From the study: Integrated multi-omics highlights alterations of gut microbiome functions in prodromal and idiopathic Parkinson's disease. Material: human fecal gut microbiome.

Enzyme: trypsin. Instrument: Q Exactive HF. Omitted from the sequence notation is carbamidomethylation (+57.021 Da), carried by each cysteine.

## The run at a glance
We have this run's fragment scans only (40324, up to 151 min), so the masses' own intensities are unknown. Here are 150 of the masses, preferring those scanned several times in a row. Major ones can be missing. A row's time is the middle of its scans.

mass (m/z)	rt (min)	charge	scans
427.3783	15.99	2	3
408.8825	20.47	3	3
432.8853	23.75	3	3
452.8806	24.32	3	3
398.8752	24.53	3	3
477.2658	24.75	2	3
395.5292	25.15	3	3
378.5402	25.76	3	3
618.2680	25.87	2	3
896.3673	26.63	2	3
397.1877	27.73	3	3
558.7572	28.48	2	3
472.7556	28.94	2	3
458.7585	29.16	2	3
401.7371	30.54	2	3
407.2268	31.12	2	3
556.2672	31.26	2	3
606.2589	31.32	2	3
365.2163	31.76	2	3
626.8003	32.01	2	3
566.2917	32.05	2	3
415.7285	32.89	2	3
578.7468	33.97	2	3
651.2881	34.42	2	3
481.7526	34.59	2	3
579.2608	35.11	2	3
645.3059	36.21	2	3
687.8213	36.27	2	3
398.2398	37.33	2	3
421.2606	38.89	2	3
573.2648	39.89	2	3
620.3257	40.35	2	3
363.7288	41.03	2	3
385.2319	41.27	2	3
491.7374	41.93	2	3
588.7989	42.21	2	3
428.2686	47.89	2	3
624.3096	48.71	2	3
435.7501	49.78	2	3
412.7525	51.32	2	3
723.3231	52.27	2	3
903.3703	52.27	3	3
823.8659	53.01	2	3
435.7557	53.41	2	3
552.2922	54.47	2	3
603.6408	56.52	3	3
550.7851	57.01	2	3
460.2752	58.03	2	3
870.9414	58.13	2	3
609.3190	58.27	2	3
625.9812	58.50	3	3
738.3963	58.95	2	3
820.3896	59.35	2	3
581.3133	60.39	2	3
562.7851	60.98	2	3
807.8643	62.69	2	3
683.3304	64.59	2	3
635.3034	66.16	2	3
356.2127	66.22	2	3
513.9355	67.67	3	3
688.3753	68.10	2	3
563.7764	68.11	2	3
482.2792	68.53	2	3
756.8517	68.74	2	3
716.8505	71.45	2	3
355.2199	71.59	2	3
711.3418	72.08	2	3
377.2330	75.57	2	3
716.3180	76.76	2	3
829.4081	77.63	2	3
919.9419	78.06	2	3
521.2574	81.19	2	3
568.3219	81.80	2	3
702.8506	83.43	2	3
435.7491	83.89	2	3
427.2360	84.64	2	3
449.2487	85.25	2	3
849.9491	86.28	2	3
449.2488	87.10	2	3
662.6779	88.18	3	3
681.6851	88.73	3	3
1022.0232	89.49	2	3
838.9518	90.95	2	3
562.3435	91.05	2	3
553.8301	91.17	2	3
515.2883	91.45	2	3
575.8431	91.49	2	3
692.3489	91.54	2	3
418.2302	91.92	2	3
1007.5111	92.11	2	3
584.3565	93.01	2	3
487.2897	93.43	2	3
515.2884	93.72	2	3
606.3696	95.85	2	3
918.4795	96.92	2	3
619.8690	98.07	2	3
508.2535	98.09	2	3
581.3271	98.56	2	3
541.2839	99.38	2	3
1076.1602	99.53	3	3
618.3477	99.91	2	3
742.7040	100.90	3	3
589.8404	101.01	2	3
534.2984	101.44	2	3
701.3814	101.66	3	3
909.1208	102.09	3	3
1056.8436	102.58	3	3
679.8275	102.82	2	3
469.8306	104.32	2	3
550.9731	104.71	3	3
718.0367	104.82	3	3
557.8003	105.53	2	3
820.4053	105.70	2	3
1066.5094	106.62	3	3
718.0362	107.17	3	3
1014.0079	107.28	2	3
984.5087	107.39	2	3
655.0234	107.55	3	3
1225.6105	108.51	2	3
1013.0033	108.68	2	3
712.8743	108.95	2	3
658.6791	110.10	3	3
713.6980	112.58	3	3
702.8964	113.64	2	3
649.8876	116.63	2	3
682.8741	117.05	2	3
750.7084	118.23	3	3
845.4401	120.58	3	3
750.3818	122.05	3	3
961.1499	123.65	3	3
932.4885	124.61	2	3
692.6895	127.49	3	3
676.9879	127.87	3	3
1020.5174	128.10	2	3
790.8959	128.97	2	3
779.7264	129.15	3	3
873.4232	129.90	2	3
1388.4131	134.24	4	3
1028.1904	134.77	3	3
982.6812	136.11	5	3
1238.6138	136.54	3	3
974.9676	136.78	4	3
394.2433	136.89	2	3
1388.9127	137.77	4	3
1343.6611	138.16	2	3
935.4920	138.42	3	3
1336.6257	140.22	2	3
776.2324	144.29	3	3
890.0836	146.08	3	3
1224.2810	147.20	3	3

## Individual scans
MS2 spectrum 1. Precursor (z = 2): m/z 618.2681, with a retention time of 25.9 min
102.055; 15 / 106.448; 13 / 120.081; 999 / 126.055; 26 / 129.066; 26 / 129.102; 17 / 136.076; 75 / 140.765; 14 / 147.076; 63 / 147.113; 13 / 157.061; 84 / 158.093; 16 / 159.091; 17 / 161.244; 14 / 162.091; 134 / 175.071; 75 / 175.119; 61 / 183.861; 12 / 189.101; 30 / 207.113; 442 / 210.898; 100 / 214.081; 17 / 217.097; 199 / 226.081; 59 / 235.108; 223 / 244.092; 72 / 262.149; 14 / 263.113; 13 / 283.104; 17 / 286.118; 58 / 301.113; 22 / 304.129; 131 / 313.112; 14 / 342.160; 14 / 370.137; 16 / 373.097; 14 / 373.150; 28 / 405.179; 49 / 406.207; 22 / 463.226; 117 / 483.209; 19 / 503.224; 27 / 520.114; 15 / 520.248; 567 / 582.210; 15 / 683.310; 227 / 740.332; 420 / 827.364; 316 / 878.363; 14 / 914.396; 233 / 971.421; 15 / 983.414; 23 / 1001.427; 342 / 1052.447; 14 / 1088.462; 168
Peptide: FSSSSGYGGGSSR
Confidence: confident, 99%
Assigned peaks:
175.119 y(1)
262.149 y(2)
406.207 y(4)
463.226 y(5)
520.248 y(6)
683.310 y(7)
342.160 y(7)++
740.332 y(8)
827.364 y(9)
914.396 y(10)
1001.427 y(11)
1088.462 y(12)
235.108 b(2)
158.093 y(1)-NH3
503.224 y(6)-NH3
405.179 y(9)-H2O++
983.414 y(11)-H2O
217.097 b(2)-H2O
304.129 b(3)-H2O
207.113 a(2)
147.076 SS-CO internal
157.061 SS-H2O internal
175.071 SS internal
120.081 Imm-F
136.076 Imm-Y

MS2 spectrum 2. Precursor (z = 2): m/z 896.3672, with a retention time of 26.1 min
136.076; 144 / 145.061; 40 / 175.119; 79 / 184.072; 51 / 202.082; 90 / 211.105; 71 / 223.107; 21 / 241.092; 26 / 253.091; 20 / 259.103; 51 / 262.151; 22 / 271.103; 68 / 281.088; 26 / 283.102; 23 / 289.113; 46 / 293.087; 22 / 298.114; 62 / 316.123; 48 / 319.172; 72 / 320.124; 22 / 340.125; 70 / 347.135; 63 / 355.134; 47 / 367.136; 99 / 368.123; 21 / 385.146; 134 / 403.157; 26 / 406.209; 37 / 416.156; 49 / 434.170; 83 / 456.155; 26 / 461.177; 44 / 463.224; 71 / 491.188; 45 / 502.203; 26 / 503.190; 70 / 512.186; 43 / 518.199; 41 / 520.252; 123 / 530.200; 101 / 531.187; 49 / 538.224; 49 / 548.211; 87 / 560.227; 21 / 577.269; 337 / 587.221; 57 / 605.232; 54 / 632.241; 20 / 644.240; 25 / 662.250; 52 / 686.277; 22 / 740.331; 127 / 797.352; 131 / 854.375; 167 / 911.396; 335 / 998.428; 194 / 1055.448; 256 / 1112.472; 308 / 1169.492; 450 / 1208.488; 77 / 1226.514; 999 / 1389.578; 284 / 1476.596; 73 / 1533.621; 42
Peptide: GGSGGSYGGGGSGGGYGGGSGSR
Confidence: confident, 99%
Assigned peaks:
175.119 y(1)
262.151 y(2)
319.172 y(3)
463.224 y(5)
520.252 y(6)
577.269 y(7)
740.331 y(8)
797.352 y(9)
854.375 y(10)
911.396 y(11)
998.428 y(12)
1055.448 y(13)
1112.472 y(14)
1169.492 y(15)
1226.514 y(16)
1389.578 y(17)
1476.596 y(18)
1533.621 y(19)
202.082 b(3)
259.103 b(4)
316.123 b(5)
403.157 b(6)
184.072 b(3)-H2O
241.092 b(4)-H2O
298.114 b(5)-H2O
385.146 b(6)-H2O
548.211 b(7)-H2O
605.232 b(8)-H2O
662.250 b(9)-H2O
145.061 GS internal
289.113 SGGS internal
136.076 Imm-Y

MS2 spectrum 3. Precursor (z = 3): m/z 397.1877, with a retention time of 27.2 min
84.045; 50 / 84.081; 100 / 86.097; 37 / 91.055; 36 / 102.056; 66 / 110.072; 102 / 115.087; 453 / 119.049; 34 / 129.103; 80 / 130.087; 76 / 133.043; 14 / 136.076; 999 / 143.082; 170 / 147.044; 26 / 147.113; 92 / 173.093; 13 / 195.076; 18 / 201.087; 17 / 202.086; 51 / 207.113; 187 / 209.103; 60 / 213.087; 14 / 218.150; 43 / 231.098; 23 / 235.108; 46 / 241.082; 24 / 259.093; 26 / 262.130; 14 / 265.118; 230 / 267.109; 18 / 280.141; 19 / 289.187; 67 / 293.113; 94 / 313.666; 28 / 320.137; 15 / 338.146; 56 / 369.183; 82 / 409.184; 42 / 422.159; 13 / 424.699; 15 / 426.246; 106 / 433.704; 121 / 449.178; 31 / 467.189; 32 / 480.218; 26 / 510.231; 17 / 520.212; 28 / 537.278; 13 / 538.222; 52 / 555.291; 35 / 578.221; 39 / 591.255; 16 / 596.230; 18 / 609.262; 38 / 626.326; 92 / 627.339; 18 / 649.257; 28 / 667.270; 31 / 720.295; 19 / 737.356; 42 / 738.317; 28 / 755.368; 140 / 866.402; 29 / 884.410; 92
Peptide: AAYEEAEHAAK
Confidence: confident, 99%
Assigned peaks:
147.113 y(1)
218.150 y(2)
289.187 y(3)
426.246 y(4)
555.291 y(5)
626.326 y(6)
313.666 y(6)++
755.368 y(7)
884.410 y(8)
143.082 b(2)
129.103 y(1)-H2O
130.087 y(1)-NH3
537.278 y(5)-H2O
737.356 y(7)-H2O
369.183 y(7)-H2O++
866.402 y(8)-H2O
433.704 y(8)-H2O++
115.087 a(2)
173.093 EA-CO internal
201.087 EA internal
207.113 AY-CO internal
209.103 HA internal
231.098 EE-CO internal
235.108 AY internal
241.082 EE-H2O internal
259.093 EE internal
265.118 YE-CO internal
267.109 EH internal
280.141 HAA internal
293.113 YE internal
320.137 AEH-H2O internal
338.146 AEH internal
409.184 AEHA internal
422.159 YEE internal
467.189 EAEH internal
84.045 Imm-E-H2O
84.081 Imm-K-NH3
102.056 Imm-E
110.072 Imm-H
136.076 Imm-Y
627.339 y(6) isotope

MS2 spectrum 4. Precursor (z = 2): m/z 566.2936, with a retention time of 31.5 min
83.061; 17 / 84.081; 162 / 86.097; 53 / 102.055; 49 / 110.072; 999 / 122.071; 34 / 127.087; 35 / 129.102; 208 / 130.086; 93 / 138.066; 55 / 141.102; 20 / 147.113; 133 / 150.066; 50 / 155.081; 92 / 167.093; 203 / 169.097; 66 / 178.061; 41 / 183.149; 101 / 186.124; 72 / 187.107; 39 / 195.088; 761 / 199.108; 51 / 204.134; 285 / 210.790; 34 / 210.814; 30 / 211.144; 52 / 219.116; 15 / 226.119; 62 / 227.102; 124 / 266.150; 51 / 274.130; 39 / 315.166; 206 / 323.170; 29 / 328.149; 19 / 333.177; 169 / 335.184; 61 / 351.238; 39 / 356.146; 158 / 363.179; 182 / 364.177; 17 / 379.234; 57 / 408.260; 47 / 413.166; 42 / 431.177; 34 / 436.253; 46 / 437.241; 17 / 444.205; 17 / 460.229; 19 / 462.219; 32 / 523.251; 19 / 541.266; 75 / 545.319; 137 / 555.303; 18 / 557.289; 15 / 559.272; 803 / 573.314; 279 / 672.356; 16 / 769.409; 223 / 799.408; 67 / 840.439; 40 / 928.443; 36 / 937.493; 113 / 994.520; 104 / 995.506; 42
Peptide: HGPAPIPEEGK
Confidence: confident, 99%
Assigned peaks:
147.113 y(1)
204.134 y(2)
333.177 y(3)
462.219 y(4)
559.272 y(5)
672.356 y(6)
769.409 y(7)
840.439 y(8)
937.493 y(9)
994.520 y(10)
195.088 b(2)
363.179 b(4)
460.229 b(5)
573.314 b(6)
799.408 b(8)
129.102 y(1)-H2O
130.086 y(1)-NH3
186.124 y(2)-H2O
187.107 y(2)-NH3
315.166 y(3)-H2O
444.205 y(4)-H2O
541.266 y(5)-H2O
274.130 b(3)-H2O
555.303 b(6)-H2O
167.093 a(2)
335.184 a(4)
545.319 a(6)
557.289 p-H2O++
127.087 GP-CO internal
141.102 PA-CO internal
155.081 GP internal
169.097 PA internal
183.149 PI-CO internal
199.108 PE-CO internal
211.144 PI internal
226.119 GPA internal
227.102 PE internal
266.150 PAP internal
323.170 GPAP internal
356.146 PEE internal
379.234 PAPI internal
413.166 PEEG internal
437.241 PIPE internal
84.081 Imm-K-NH3
86.097 Imm-L/I
102.055 Imm-E
110.072 Imm-H
364.177 b(4) isotope

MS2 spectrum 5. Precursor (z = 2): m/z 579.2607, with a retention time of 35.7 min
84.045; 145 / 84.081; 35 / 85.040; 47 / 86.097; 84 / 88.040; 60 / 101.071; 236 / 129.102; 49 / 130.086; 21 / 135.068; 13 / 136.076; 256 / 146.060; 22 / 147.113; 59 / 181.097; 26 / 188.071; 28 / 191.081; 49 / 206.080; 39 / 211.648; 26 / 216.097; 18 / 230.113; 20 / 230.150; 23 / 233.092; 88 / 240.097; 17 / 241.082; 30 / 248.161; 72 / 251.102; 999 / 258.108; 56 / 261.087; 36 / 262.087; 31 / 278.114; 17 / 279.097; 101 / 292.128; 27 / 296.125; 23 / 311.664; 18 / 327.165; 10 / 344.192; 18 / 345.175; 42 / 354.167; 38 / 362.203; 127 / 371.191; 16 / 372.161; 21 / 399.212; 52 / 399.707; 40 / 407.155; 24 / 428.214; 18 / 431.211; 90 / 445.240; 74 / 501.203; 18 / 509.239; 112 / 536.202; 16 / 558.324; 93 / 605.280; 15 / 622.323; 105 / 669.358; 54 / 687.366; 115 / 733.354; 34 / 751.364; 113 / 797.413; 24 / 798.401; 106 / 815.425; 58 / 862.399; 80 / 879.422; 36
Peptide: DYQELM(ox)NTK
Confidence: confident, 99%
Assigned peaks:
147.113 y(1)
248.161 y(2)
362.203 y(3)
509.239 y(4)
622.323 y(5)
311.664 y(5)++
751.364 y(6)
879.422 y(7)
279.097 b(2)
407.155 b(3)
536.202 b(4)
129.102 y(1)-H2O
130.086 y(1)-NH3
230.150 y(2)-H2O
344.192 y(3)-H2O
345.175 y(3)-NH3
445.240 y(4)-CH4SO
558.324 y(5)-CH4SO
687.366 y(6)-CH4SO
733.354 y(6)-H2O
815.425 y(7)-CH4SO
862.399 y(7)-NH3
431.211 y(7)-H2O++
261.087 b(2)-H2O
88.040 a(1)
251.102 a(2)
216.097 NT internal
230.113 QE-CO internal
240.097 QE-H2O internal
258.108 QE internal
262.087 M(ox)N internal
292.128 YQ internal
371.191 QEL internal
84.045 Imm-E-H2O
84.081 Imm-K-NH3
86.097 Imm-L/I
101.071 Imm-Q
136.076 Imm-Y

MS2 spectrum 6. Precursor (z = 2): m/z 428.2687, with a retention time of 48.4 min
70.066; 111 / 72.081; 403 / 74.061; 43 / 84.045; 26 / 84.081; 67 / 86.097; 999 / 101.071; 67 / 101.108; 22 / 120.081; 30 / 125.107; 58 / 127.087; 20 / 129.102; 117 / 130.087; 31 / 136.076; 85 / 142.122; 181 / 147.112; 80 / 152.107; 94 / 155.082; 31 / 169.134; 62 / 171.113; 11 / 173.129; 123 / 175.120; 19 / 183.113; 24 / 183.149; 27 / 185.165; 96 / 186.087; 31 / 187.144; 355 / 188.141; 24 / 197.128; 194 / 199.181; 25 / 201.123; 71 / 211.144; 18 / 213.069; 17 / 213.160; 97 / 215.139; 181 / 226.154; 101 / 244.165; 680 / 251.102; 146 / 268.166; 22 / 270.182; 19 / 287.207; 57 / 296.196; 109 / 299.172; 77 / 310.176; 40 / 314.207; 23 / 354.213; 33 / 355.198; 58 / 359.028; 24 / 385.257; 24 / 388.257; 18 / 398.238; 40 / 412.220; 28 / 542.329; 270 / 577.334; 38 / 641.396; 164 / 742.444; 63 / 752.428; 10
Peptide: LTVANLPK
Confidence: confident, 99%
Assigned peaks:
147.112 y(1)
244.165 y(2)
542.329 y(5)
641.396 y(6)
742.444 y(7)
215.139 b(2)
314.207 b(3)
129.102 y(1)-H2O
130.087 y(1)-NH3
226.154 y(2)-H2O
197.128 b(2)-H2O
296.196 b(3)-H2O
187.144 a(2)
171.113 VA internal
173.129 TV-CO internal
183.113 TV-H2O internal
183.149 LP-CO internal
186.087 AN internal
201.123 TV internal
211.144 LP internal
299.172 ANL internal
398.238 VANL internal
70.066 Imm-P
72.081 Imm-V
74.061 Imm-T
84.081 Imm-K-NH3
86.097 Imm-L/I
101.108 Imm-K

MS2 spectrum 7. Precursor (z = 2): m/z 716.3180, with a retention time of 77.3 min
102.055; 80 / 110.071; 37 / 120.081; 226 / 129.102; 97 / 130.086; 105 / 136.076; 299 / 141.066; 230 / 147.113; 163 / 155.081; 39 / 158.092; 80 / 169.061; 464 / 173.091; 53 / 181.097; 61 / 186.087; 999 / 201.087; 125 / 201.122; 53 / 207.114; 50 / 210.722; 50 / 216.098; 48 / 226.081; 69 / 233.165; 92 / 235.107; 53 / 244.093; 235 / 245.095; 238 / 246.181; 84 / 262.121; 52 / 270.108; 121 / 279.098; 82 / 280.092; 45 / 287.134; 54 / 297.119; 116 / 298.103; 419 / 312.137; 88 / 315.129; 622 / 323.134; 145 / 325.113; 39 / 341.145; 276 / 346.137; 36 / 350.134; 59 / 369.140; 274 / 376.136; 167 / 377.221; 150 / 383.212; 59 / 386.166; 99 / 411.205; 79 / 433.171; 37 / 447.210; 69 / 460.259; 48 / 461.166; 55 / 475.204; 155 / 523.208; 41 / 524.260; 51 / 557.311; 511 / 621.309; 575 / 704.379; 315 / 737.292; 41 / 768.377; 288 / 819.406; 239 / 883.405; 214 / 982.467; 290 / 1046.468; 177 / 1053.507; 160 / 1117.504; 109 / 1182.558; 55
Peptide: ANEAYDFPM(ox)MVK
Confidence: probable, 90%
Lower-ranked matches: ANEAYDFPMM(ox)VK (unlikely, 5%)
The site of the modification is ambiguous.
Assigned peaks for the leading candidate:
147.113 y(1)
246.181 y(2)
377.221 y(3)
524.260 y(4)
621.309 y(5)
768.377 y(6)
883.405 y(7)
1046.468 y(8)
1117.504 y(9)
186.087 b(2)
315.129 b(3)
386.166 b(4)
129.102 y(1)-H2O
130.086 y(1)-NH3
460.259 y(4)-CH4SO
557.311 y(5)-CH4SO
704.379 y(6)-CH4SO
819.406 y(7)-CH4SO
982.467 y(8)-CH4SO
1053.507 y(9)-CH4SO
1182.558 y(10)-CH4SO
169.061 b(2)-NH3
297.119 b(3)-H2O
298.103 b(3)-NH3
369.140 b(4)-NH3
158.092 a(2)
287.134 a(3)
173.091 EA-CO internal
201.087 EA internal
207.114 AY-CO internal
216.098 NE-CO internal
226.081 NE-H2O internal
235.107 AY internal
244.093 NE internal
245.095 PM(ox) internal
279.098 YD internal
350.134 AYD internal
376.136 PM(ox)M internal
475.204 PM(ox)MV internal
523.208 FPM(ox)M internal
102.055 Imm-E
120.081 Imm-F
136.076 Imm-Y

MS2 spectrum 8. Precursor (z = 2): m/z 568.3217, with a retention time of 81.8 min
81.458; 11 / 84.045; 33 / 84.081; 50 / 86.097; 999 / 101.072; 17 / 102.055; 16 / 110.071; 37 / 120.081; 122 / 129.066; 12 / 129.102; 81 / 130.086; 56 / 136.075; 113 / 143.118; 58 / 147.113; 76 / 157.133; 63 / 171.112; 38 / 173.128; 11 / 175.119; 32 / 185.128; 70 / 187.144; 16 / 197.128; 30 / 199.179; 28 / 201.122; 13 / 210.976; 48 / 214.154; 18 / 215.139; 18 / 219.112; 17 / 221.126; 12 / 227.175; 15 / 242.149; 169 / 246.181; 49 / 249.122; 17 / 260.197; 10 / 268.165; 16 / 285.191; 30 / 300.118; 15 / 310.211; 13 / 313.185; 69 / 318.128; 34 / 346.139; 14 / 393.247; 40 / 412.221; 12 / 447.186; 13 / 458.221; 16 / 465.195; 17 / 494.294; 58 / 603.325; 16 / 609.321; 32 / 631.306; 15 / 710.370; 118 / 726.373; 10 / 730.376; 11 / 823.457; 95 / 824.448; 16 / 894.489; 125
Peptide: AGIALTDTFVK
Confidence: confident, 99%
Assigned peaks:
147.113 y(1)
246.181 y(2)
393.247 y(3)
494.294 y(4)
609.321 y(5)
710.370 y(6)
823.457 y(7)
894.489 y(8)
129.066 b(2)
242.149 b(3)
313.185 b(4)
129.102 y(1)-H2O
130.086 y(1)-NH3
101.072 a(2)
214.154 a(3)
285.191 a(4)
143.118 GI-CO internal
157.133 IA-CO internal
171.112 GI internal
185.128 IA internal
187.144 LT-CO internal
197.128 LT-H2O internal
215.139 LT internal
221.126 TF-CO internal
249.122 TF internal
300.118 TDT-H2O internal
318.128 TDT internal
465.195 TDTF internal
84.081 Imm-K-NH3
86.097 Imm-L/I
120.081 Imm-F
824.448 y(7) isotope

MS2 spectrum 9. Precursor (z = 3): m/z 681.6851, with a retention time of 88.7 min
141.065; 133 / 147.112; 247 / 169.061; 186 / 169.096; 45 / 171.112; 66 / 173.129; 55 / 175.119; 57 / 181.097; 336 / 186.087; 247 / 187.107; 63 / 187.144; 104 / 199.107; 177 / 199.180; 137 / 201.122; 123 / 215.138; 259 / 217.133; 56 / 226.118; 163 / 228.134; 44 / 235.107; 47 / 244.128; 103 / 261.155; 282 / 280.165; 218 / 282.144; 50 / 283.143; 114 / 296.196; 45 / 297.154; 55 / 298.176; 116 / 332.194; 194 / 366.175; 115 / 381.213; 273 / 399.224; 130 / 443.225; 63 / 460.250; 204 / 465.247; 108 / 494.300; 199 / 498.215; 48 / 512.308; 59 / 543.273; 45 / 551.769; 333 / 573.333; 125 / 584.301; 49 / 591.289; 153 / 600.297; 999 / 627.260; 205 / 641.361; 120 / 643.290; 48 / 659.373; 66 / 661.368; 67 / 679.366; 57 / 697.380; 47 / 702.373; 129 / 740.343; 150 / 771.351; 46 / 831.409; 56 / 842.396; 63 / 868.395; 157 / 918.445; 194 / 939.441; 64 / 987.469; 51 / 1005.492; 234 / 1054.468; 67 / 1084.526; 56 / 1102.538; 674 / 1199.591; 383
Peptide: ANPTVTLFPPSSEELQANK
Confidence: confident, 99%
Assigned peaks:
147.112 y(1)
261.155 y(2)
332.194 y(3)
460.250 y(4)
573.333 y(5)
702.373 y(6)
831.409 y(7)
918.445 y(8)
1005.492 y(9)
1102.538 y(10)
551.769 y(10)++
1199.591 y(11)
600.297 y(11)++
186.087 b(2)
283.143 b(3)
584.301 b(6)
697.380 b(7)
244.128 y(2)-NH3
443.225 y(4)-NH3
987.469 y(9)-H2O
1084.526 y(10)-H2O
591.289 y(11)-H2O++
169.061 b(2)-NH3
366.175 b(4)-H2O
465.247 b(5)-H2O
679.366 b(7)-H2O
171.112 PT-CO internal
173.129 TV-CO internal
181.097 PT-H2O internal
187.144 TL-CO internal
199.107 PT internal
201.122 TV internal
215.138 TL internal
280.165 PTV-H2O internal
282.144 PPS internal
298.176 PTV internal
399.224 PTVT internal
498.215 PPSSE internal
512.308 PTVTL internal
627.260 PPSSEE internal
643.290 PSSEEL internal
659.373 PTVTLF internal

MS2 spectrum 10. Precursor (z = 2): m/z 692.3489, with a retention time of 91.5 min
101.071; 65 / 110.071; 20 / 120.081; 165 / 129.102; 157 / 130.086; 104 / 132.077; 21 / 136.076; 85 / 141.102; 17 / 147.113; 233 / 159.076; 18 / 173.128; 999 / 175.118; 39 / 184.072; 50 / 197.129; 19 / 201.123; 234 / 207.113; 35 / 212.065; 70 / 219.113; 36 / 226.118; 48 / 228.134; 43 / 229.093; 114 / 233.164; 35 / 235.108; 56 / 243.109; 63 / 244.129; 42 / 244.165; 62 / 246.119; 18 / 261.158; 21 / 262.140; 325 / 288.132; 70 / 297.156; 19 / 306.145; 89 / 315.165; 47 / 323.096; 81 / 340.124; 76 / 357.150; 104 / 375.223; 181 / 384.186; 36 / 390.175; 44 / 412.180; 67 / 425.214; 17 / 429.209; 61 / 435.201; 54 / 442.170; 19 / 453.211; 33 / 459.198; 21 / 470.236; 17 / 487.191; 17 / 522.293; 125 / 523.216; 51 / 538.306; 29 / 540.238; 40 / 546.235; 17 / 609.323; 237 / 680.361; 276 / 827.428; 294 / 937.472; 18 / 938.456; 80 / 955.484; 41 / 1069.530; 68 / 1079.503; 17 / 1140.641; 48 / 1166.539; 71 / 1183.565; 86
Peptide: SLNNQFASFIDK
Confidence: confident, 99%
Assigned peaks:
147.113 y(1)
262.140 y(2)
375.223 y(3)
522.293 y(4)
609.323 y(5)
680.361 y(6)
827.428 y(7)
955.484 y(8)
1069.530 y(9)
1183.565 y(10)
201.123 b(2)
315.165 b(3)
429.209 b(4)
129.102 y(1)-H2O
130.086 y(1)-NH3
244.129 y(2)-H2O
937.472 y(8)-H2O
938.456 y(8)-NH3
1166.539 y(10)-NH3
297.156 b(3)-H2O
412.180 b(4)-NH3
540.238 b(5)-NH3
173.128 a(2)
159.076 AS internal
207.113 SF-CO internal
219.113 FA internal
228.134 LN internal
229.093 NN internal
233.164 FI-CO internal
235.108 SF internal
243.109 NQ internal
261.158 FI internal
288.132 FAS-H2O internal
306.145 FAS internal
357.150 NNQ internal
390.175 NQF internal
453.211 FASF internal
470.236 LNNQ internal
101.071 Imm-Q
120.081 Imm-F

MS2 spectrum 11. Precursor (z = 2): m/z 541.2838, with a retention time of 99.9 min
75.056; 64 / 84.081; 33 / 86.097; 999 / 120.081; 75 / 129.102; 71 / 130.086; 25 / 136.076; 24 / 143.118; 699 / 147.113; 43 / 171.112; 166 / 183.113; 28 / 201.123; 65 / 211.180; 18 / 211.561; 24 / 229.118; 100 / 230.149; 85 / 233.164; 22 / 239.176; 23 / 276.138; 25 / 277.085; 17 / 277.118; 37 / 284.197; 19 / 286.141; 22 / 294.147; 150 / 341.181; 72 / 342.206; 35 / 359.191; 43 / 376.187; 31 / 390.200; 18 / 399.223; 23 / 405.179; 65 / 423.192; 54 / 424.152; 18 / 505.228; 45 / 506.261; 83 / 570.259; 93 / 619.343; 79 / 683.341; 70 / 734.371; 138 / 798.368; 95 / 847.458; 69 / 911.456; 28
Peptide: GIIDLFEM(ox)K
Confidence: confident, 99%
Assigned peaks:
147.113 y(1)
294.147 y(2)
423.192 y(3)
570.259 y(4)
683.341 y(5)
798.368 y(6)
911.456 y(7)
171.112 b(2)
284.197 b(3)
399.223 b(4)
129.102 y(1)-H2O
130.086 y(1)-NH3
230.149 y(2)-CH4SO
276.138 y(2)-H2O
277.118 y(2)-NH3
359.191 y(3)-CH4SO
405.179 y(3)-H2O
506.261 y(4)-CH4SO
619.343 y(5)-CH4SO
734.371 y(6)-CH4SO
847.458 y(7)-CH4SO
143.118 a(2)
201.123 ID-CO internal
229.118 ID internal
277.085 EM(ox) internal
342.206 IID internal
376.187 DLF internal
390.200 LFE internal
424.152 FEM(ox) internal
505.228 DLFE internal
84.081 Imm-K-NH3
86.097 Imm-L/I
120.081 Imm-F

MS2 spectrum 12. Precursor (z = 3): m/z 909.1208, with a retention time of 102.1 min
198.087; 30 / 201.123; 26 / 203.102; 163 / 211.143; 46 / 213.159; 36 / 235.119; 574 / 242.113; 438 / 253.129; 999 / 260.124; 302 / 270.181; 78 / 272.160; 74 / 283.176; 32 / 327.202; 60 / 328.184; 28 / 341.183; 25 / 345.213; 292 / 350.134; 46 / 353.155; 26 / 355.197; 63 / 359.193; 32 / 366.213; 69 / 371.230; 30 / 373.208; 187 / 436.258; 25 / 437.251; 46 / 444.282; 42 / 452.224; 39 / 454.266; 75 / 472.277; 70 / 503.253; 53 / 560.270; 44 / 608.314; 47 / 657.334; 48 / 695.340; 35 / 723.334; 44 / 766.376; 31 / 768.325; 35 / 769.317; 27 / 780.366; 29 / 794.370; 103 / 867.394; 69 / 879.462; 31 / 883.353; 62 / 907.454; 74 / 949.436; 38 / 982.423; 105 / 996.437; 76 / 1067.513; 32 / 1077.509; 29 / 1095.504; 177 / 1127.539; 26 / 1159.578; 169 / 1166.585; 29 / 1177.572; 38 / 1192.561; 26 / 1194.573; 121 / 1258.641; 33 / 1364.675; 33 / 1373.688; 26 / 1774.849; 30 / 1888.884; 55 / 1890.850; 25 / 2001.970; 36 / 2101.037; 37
Peptide: TTGIVLDSGDGVTHNVPIYEGYALPH
Confidence: probable, 90%
Assigned peaks:
253.129 y(2)
366.213 y(3)
437.251 y(4)
657.334 y(6)
949.436 y(8)
1159.578 y(10)
1258.641 y(11)
1127.539 y(21)++
203.102 b(2)
260.124 b(3)
373.208 b(4)
472.277 b(5)
235.119 y(2)-H2O
242.113 b(3)-H2O
355.197 b(4)-H2O
454.266 b(5)-H2O
345.213 a(4)
444.282 a(5)
201.123 VT internal
211.143 PI internal
213.159 IV internal
270.181 GIV internal
272.160 TGI internal
328.184 VLD internal
350.134 YEG internal
353.155 THN internal
371.230 TGIV internal
452.224 VTHN internal
503.253 PIYE internal
560.270 PIYEG internal
723.334 PIYEGY internal

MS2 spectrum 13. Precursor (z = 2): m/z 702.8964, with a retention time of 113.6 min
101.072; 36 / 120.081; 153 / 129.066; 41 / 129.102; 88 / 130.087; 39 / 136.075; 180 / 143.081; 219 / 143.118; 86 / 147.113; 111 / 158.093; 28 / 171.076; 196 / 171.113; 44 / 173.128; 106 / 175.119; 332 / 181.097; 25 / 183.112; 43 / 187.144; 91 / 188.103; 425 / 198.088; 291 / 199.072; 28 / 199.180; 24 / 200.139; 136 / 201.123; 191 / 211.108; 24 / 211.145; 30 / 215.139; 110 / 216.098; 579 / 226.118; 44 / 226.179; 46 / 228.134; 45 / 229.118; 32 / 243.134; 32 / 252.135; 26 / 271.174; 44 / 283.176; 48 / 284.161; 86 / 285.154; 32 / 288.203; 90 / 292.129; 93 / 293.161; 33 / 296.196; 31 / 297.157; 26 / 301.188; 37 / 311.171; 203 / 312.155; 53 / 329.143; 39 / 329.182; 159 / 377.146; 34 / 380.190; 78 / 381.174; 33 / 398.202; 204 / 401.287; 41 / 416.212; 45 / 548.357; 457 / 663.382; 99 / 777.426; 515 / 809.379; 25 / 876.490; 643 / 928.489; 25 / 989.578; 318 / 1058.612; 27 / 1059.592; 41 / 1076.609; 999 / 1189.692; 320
Peptide: NTLSLVNDFIIR
Confidence: confident, 99%
Assigned peaks:
175.119 y(1)
288.203 y(2)
401.287 y(3)
548.357 y(4)
663.382 y(5)
777.426 y(6)
876.490 y(7)
989.578 y(8)
1076.609 y(9)
1189.692 y(10)
216.098 b(2)
329.182 b(3)
416.212 b(4)
158.093 y(1)-NH3
271.174 y(2)-NH3
1059.592 y(9)-NH3
198.088 b(2)-H2O
199.072 b(2)-NH3
311.171 b(3)-H2O
312.155 b(3)-NH3
398.202 b(4)-H2O
188.103 a(2)
301.188 a(3)
173.128 LS-CO internal
183.112 LS-H2O internal
187.144 TL-CO internal
201.123 LS internal
215.139 TL internal
329.143 VND internal
377.146 NDF internal
120.081 Imm-F

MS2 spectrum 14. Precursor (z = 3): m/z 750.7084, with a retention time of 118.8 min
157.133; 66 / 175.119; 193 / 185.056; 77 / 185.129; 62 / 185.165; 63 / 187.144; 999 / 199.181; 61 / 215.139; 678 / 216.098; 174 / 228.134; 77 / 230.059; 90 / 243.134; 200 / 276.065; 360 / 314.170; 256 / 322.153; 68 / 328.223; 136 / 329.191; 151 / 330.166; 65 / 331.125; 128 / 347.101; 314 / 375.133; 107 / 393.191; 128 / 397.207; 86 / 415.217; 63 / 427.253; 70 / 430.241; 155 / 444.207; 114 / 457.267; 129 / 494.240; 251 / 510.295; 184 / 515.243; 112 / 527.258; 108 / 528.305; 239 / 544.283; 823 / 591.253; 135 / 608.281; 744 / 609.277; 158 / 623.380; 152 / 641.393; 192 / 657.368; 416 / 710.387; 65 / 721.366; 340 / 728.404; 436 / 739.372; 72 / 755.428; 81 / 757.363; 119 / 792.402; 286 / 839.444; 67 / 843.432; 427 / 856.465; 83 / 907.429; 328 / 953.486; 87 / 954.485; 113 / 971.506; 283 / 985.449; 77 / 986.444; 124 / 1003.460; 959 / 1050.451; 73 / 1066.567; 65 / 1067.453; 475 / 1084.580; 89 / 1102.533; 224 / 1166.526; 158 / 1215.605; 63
Peptide: TILEALNTDLVCDAINTAM(ox)R
Confidence: confident, 99%
Assigned peaks:
175.119 y(1)
322.153 y(2)
393.191 y(3)
494.240 y(4)
608.281 y(5)
721.366 y(6)
792.402 y(7)
907.429 y(8)
1067.453 y(9)
1166.526 y(10)
215.139 b(2)
328.223 b(3)
457.267 b(4)
528.305 b(5)
641.393 b(6)
755.428 b(7)
856.465 b(8)
971.506 b(9)
1084.580 b(10)
329.191 y(3)-CH4SO
430.241 y(4)-CH4SO
544.283 y(5)-CH4SO
591.253 y(5)-NH3
657.368 y(6)-CH4SO
728.404 y(7)-CH4SO
843.432 y(8)-CH4SO
1003.460 y(9)-CH4SO
1102.533 y(10)-CH4SO
1215.605 y(11)-CH4SO
510.295 b(5)-H2O
623.380 b(6)-H2O
839.444 b(8)-NH3
953.486 b(9)-H2O
954.485 b(9)-NH3
1066.567 b(10)-H2O
187.144 a(2)
157.133 AL-CO internal
185.129 AL internal
216.098 NT internal
228.134 LN internal
243.134 LE internal
276.065 CD internal
314.170 LEA internal
330.166 TDL internal
331.125 NTD internal
347.101 CDA internal
375.133 VCD internal
427.253 ILEA internal
444.207 LNTD internal
609.277 y(5) isotope

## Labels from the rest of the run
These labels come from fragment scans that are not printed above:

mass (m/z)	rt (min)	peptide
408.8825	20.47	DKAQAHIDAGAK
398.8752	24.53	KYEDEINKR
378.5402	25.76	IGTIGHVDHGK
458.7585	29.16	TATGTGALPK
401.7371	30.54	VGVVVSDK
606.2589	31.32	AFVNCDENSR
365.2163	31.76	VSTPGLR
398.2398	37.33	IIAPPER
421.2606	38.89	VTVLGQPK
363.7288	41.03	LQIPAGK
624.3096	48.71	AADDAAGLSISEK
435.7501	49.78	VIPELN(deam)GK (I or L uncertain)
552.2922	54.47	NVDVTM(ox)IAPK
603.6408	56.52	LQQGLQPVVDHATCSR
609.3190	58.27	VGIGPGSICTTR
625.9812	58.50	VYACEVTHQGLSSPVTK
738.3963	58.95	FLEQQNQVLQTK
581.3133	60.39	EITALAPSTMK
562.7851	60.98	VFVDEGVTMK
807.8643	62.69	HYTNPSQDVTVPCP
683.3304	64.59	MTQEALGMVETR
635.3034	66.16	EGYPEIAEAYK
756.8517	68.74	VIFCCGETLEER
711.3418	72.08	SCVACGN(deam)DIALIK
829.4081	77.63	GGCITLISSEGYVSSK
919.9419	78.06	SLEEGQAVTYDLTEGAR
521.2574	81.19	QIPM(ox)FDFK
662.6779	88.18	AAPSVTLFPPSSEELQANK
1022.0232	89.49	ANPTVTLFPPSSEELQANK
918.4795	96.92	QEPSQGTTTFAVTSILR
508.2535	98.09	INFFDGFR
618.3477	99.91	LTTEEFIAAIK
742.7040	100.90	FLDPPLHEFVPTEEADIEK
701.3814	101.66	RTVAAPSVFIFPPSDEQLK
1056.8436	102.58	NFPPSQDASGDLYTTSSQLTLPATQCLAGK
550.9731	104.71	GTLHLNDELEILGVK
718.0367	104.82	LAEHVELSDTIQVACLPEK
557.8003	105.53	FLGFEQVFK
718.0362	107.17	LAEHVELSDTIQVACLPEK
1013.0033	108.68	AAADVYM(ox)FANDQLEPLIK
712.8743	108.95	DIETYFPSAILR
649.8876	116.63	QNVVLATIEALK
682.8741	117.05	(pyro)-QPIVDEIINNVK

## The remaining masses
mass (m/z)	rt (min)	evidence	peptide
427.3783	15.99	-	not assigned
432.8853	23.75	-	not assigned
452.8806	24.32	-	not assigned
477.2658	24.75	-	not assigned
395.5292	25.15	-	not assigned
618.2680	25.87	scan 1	FSSSSGYGGGSSR
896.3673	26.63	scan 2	GGSGGSYGGGGSGGGYGGGSGSR
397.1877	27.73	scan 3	AAYEEAEHAAK
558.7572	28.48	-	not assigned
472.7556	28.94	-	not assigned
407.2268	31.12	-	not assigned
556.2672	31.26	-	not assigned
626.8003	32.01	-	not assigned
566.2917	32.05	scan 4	HGPAPIPEEGK
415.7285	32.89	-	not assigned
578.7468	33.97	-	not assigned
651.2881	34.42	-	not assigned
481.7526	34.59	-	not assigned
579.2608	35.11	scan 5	DYQELM(ox)NTK
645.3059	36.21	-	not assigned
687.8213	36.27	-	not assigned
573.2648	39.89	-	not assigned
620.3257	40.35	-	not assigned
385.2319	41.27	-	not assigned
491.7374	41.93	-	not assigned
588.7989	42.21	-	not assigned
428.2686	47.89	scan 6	LTVANLPK
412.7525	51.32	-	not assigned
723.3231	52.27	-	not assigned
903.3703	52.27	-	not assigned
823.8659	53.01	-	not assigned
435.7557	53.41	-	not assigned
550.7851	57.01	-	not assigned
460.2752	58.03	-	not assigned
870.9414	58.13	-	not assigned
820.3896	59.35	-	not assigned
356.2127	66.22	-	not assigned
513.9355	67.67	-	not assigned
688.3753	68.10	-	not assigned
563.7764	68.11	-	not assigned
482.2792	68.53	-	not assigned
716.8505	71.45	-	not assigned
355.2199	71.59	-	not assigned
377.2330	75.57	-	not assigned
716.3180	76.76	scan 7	ANEAYDFPM(ox)MVK (site uncertain)
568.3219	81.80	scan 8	AGIALTDTFVK
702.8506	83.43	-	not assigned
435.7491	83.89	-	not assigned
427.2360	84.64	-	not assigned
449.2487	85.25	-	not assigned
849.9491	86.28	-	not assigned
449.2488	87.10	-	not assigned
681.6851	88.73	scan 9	ANPTVTLFPPSSEELQANK
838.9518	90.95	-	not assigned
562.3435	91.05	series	probably a PEG-type polymer or detergent, in a series with steps of C2H4O
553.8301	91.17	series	probably a PEG-type polymer or detergent, in a series with steps of C2H4O
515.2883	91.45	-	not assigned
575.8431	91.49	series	probably a PEG-type polymer or detergent, in a series with steps of C2H4O
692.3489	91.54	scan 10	SLNNQFASFIDK
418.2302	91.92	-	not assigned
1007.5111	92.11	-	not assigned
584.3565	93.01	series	probably a PEG-type polymer or detergent, in a series with steps of C2H4O
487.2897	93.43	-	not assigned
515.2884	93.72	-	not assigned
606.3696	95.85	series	probably a PEG-type polymer or detergent, in a series with steps of C2H4O
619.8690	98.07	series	probably a PEG-type polymer or detergent, in a series with steps of C2H4O
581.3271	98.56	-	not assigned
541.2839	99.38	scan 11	GIIDLFEM(ox)K
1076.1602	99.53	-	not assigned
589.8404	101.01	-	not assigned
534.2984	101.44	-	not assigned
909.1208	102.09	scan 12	TTGIVLDSGDGVTHNVPIYEGYALPH
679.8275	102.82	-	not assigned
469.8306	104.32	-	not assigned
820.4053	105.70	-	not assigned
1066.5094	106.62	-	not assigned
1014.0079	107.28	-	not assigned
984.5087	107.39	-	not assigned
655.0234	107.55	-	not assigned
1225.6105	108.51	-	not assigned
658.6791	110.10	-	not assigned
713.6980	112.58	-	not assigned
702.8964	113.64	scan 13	NTLSLVNDFIIR
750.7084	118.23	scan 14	TILEALNTDLVCDAINTAM(ox)R
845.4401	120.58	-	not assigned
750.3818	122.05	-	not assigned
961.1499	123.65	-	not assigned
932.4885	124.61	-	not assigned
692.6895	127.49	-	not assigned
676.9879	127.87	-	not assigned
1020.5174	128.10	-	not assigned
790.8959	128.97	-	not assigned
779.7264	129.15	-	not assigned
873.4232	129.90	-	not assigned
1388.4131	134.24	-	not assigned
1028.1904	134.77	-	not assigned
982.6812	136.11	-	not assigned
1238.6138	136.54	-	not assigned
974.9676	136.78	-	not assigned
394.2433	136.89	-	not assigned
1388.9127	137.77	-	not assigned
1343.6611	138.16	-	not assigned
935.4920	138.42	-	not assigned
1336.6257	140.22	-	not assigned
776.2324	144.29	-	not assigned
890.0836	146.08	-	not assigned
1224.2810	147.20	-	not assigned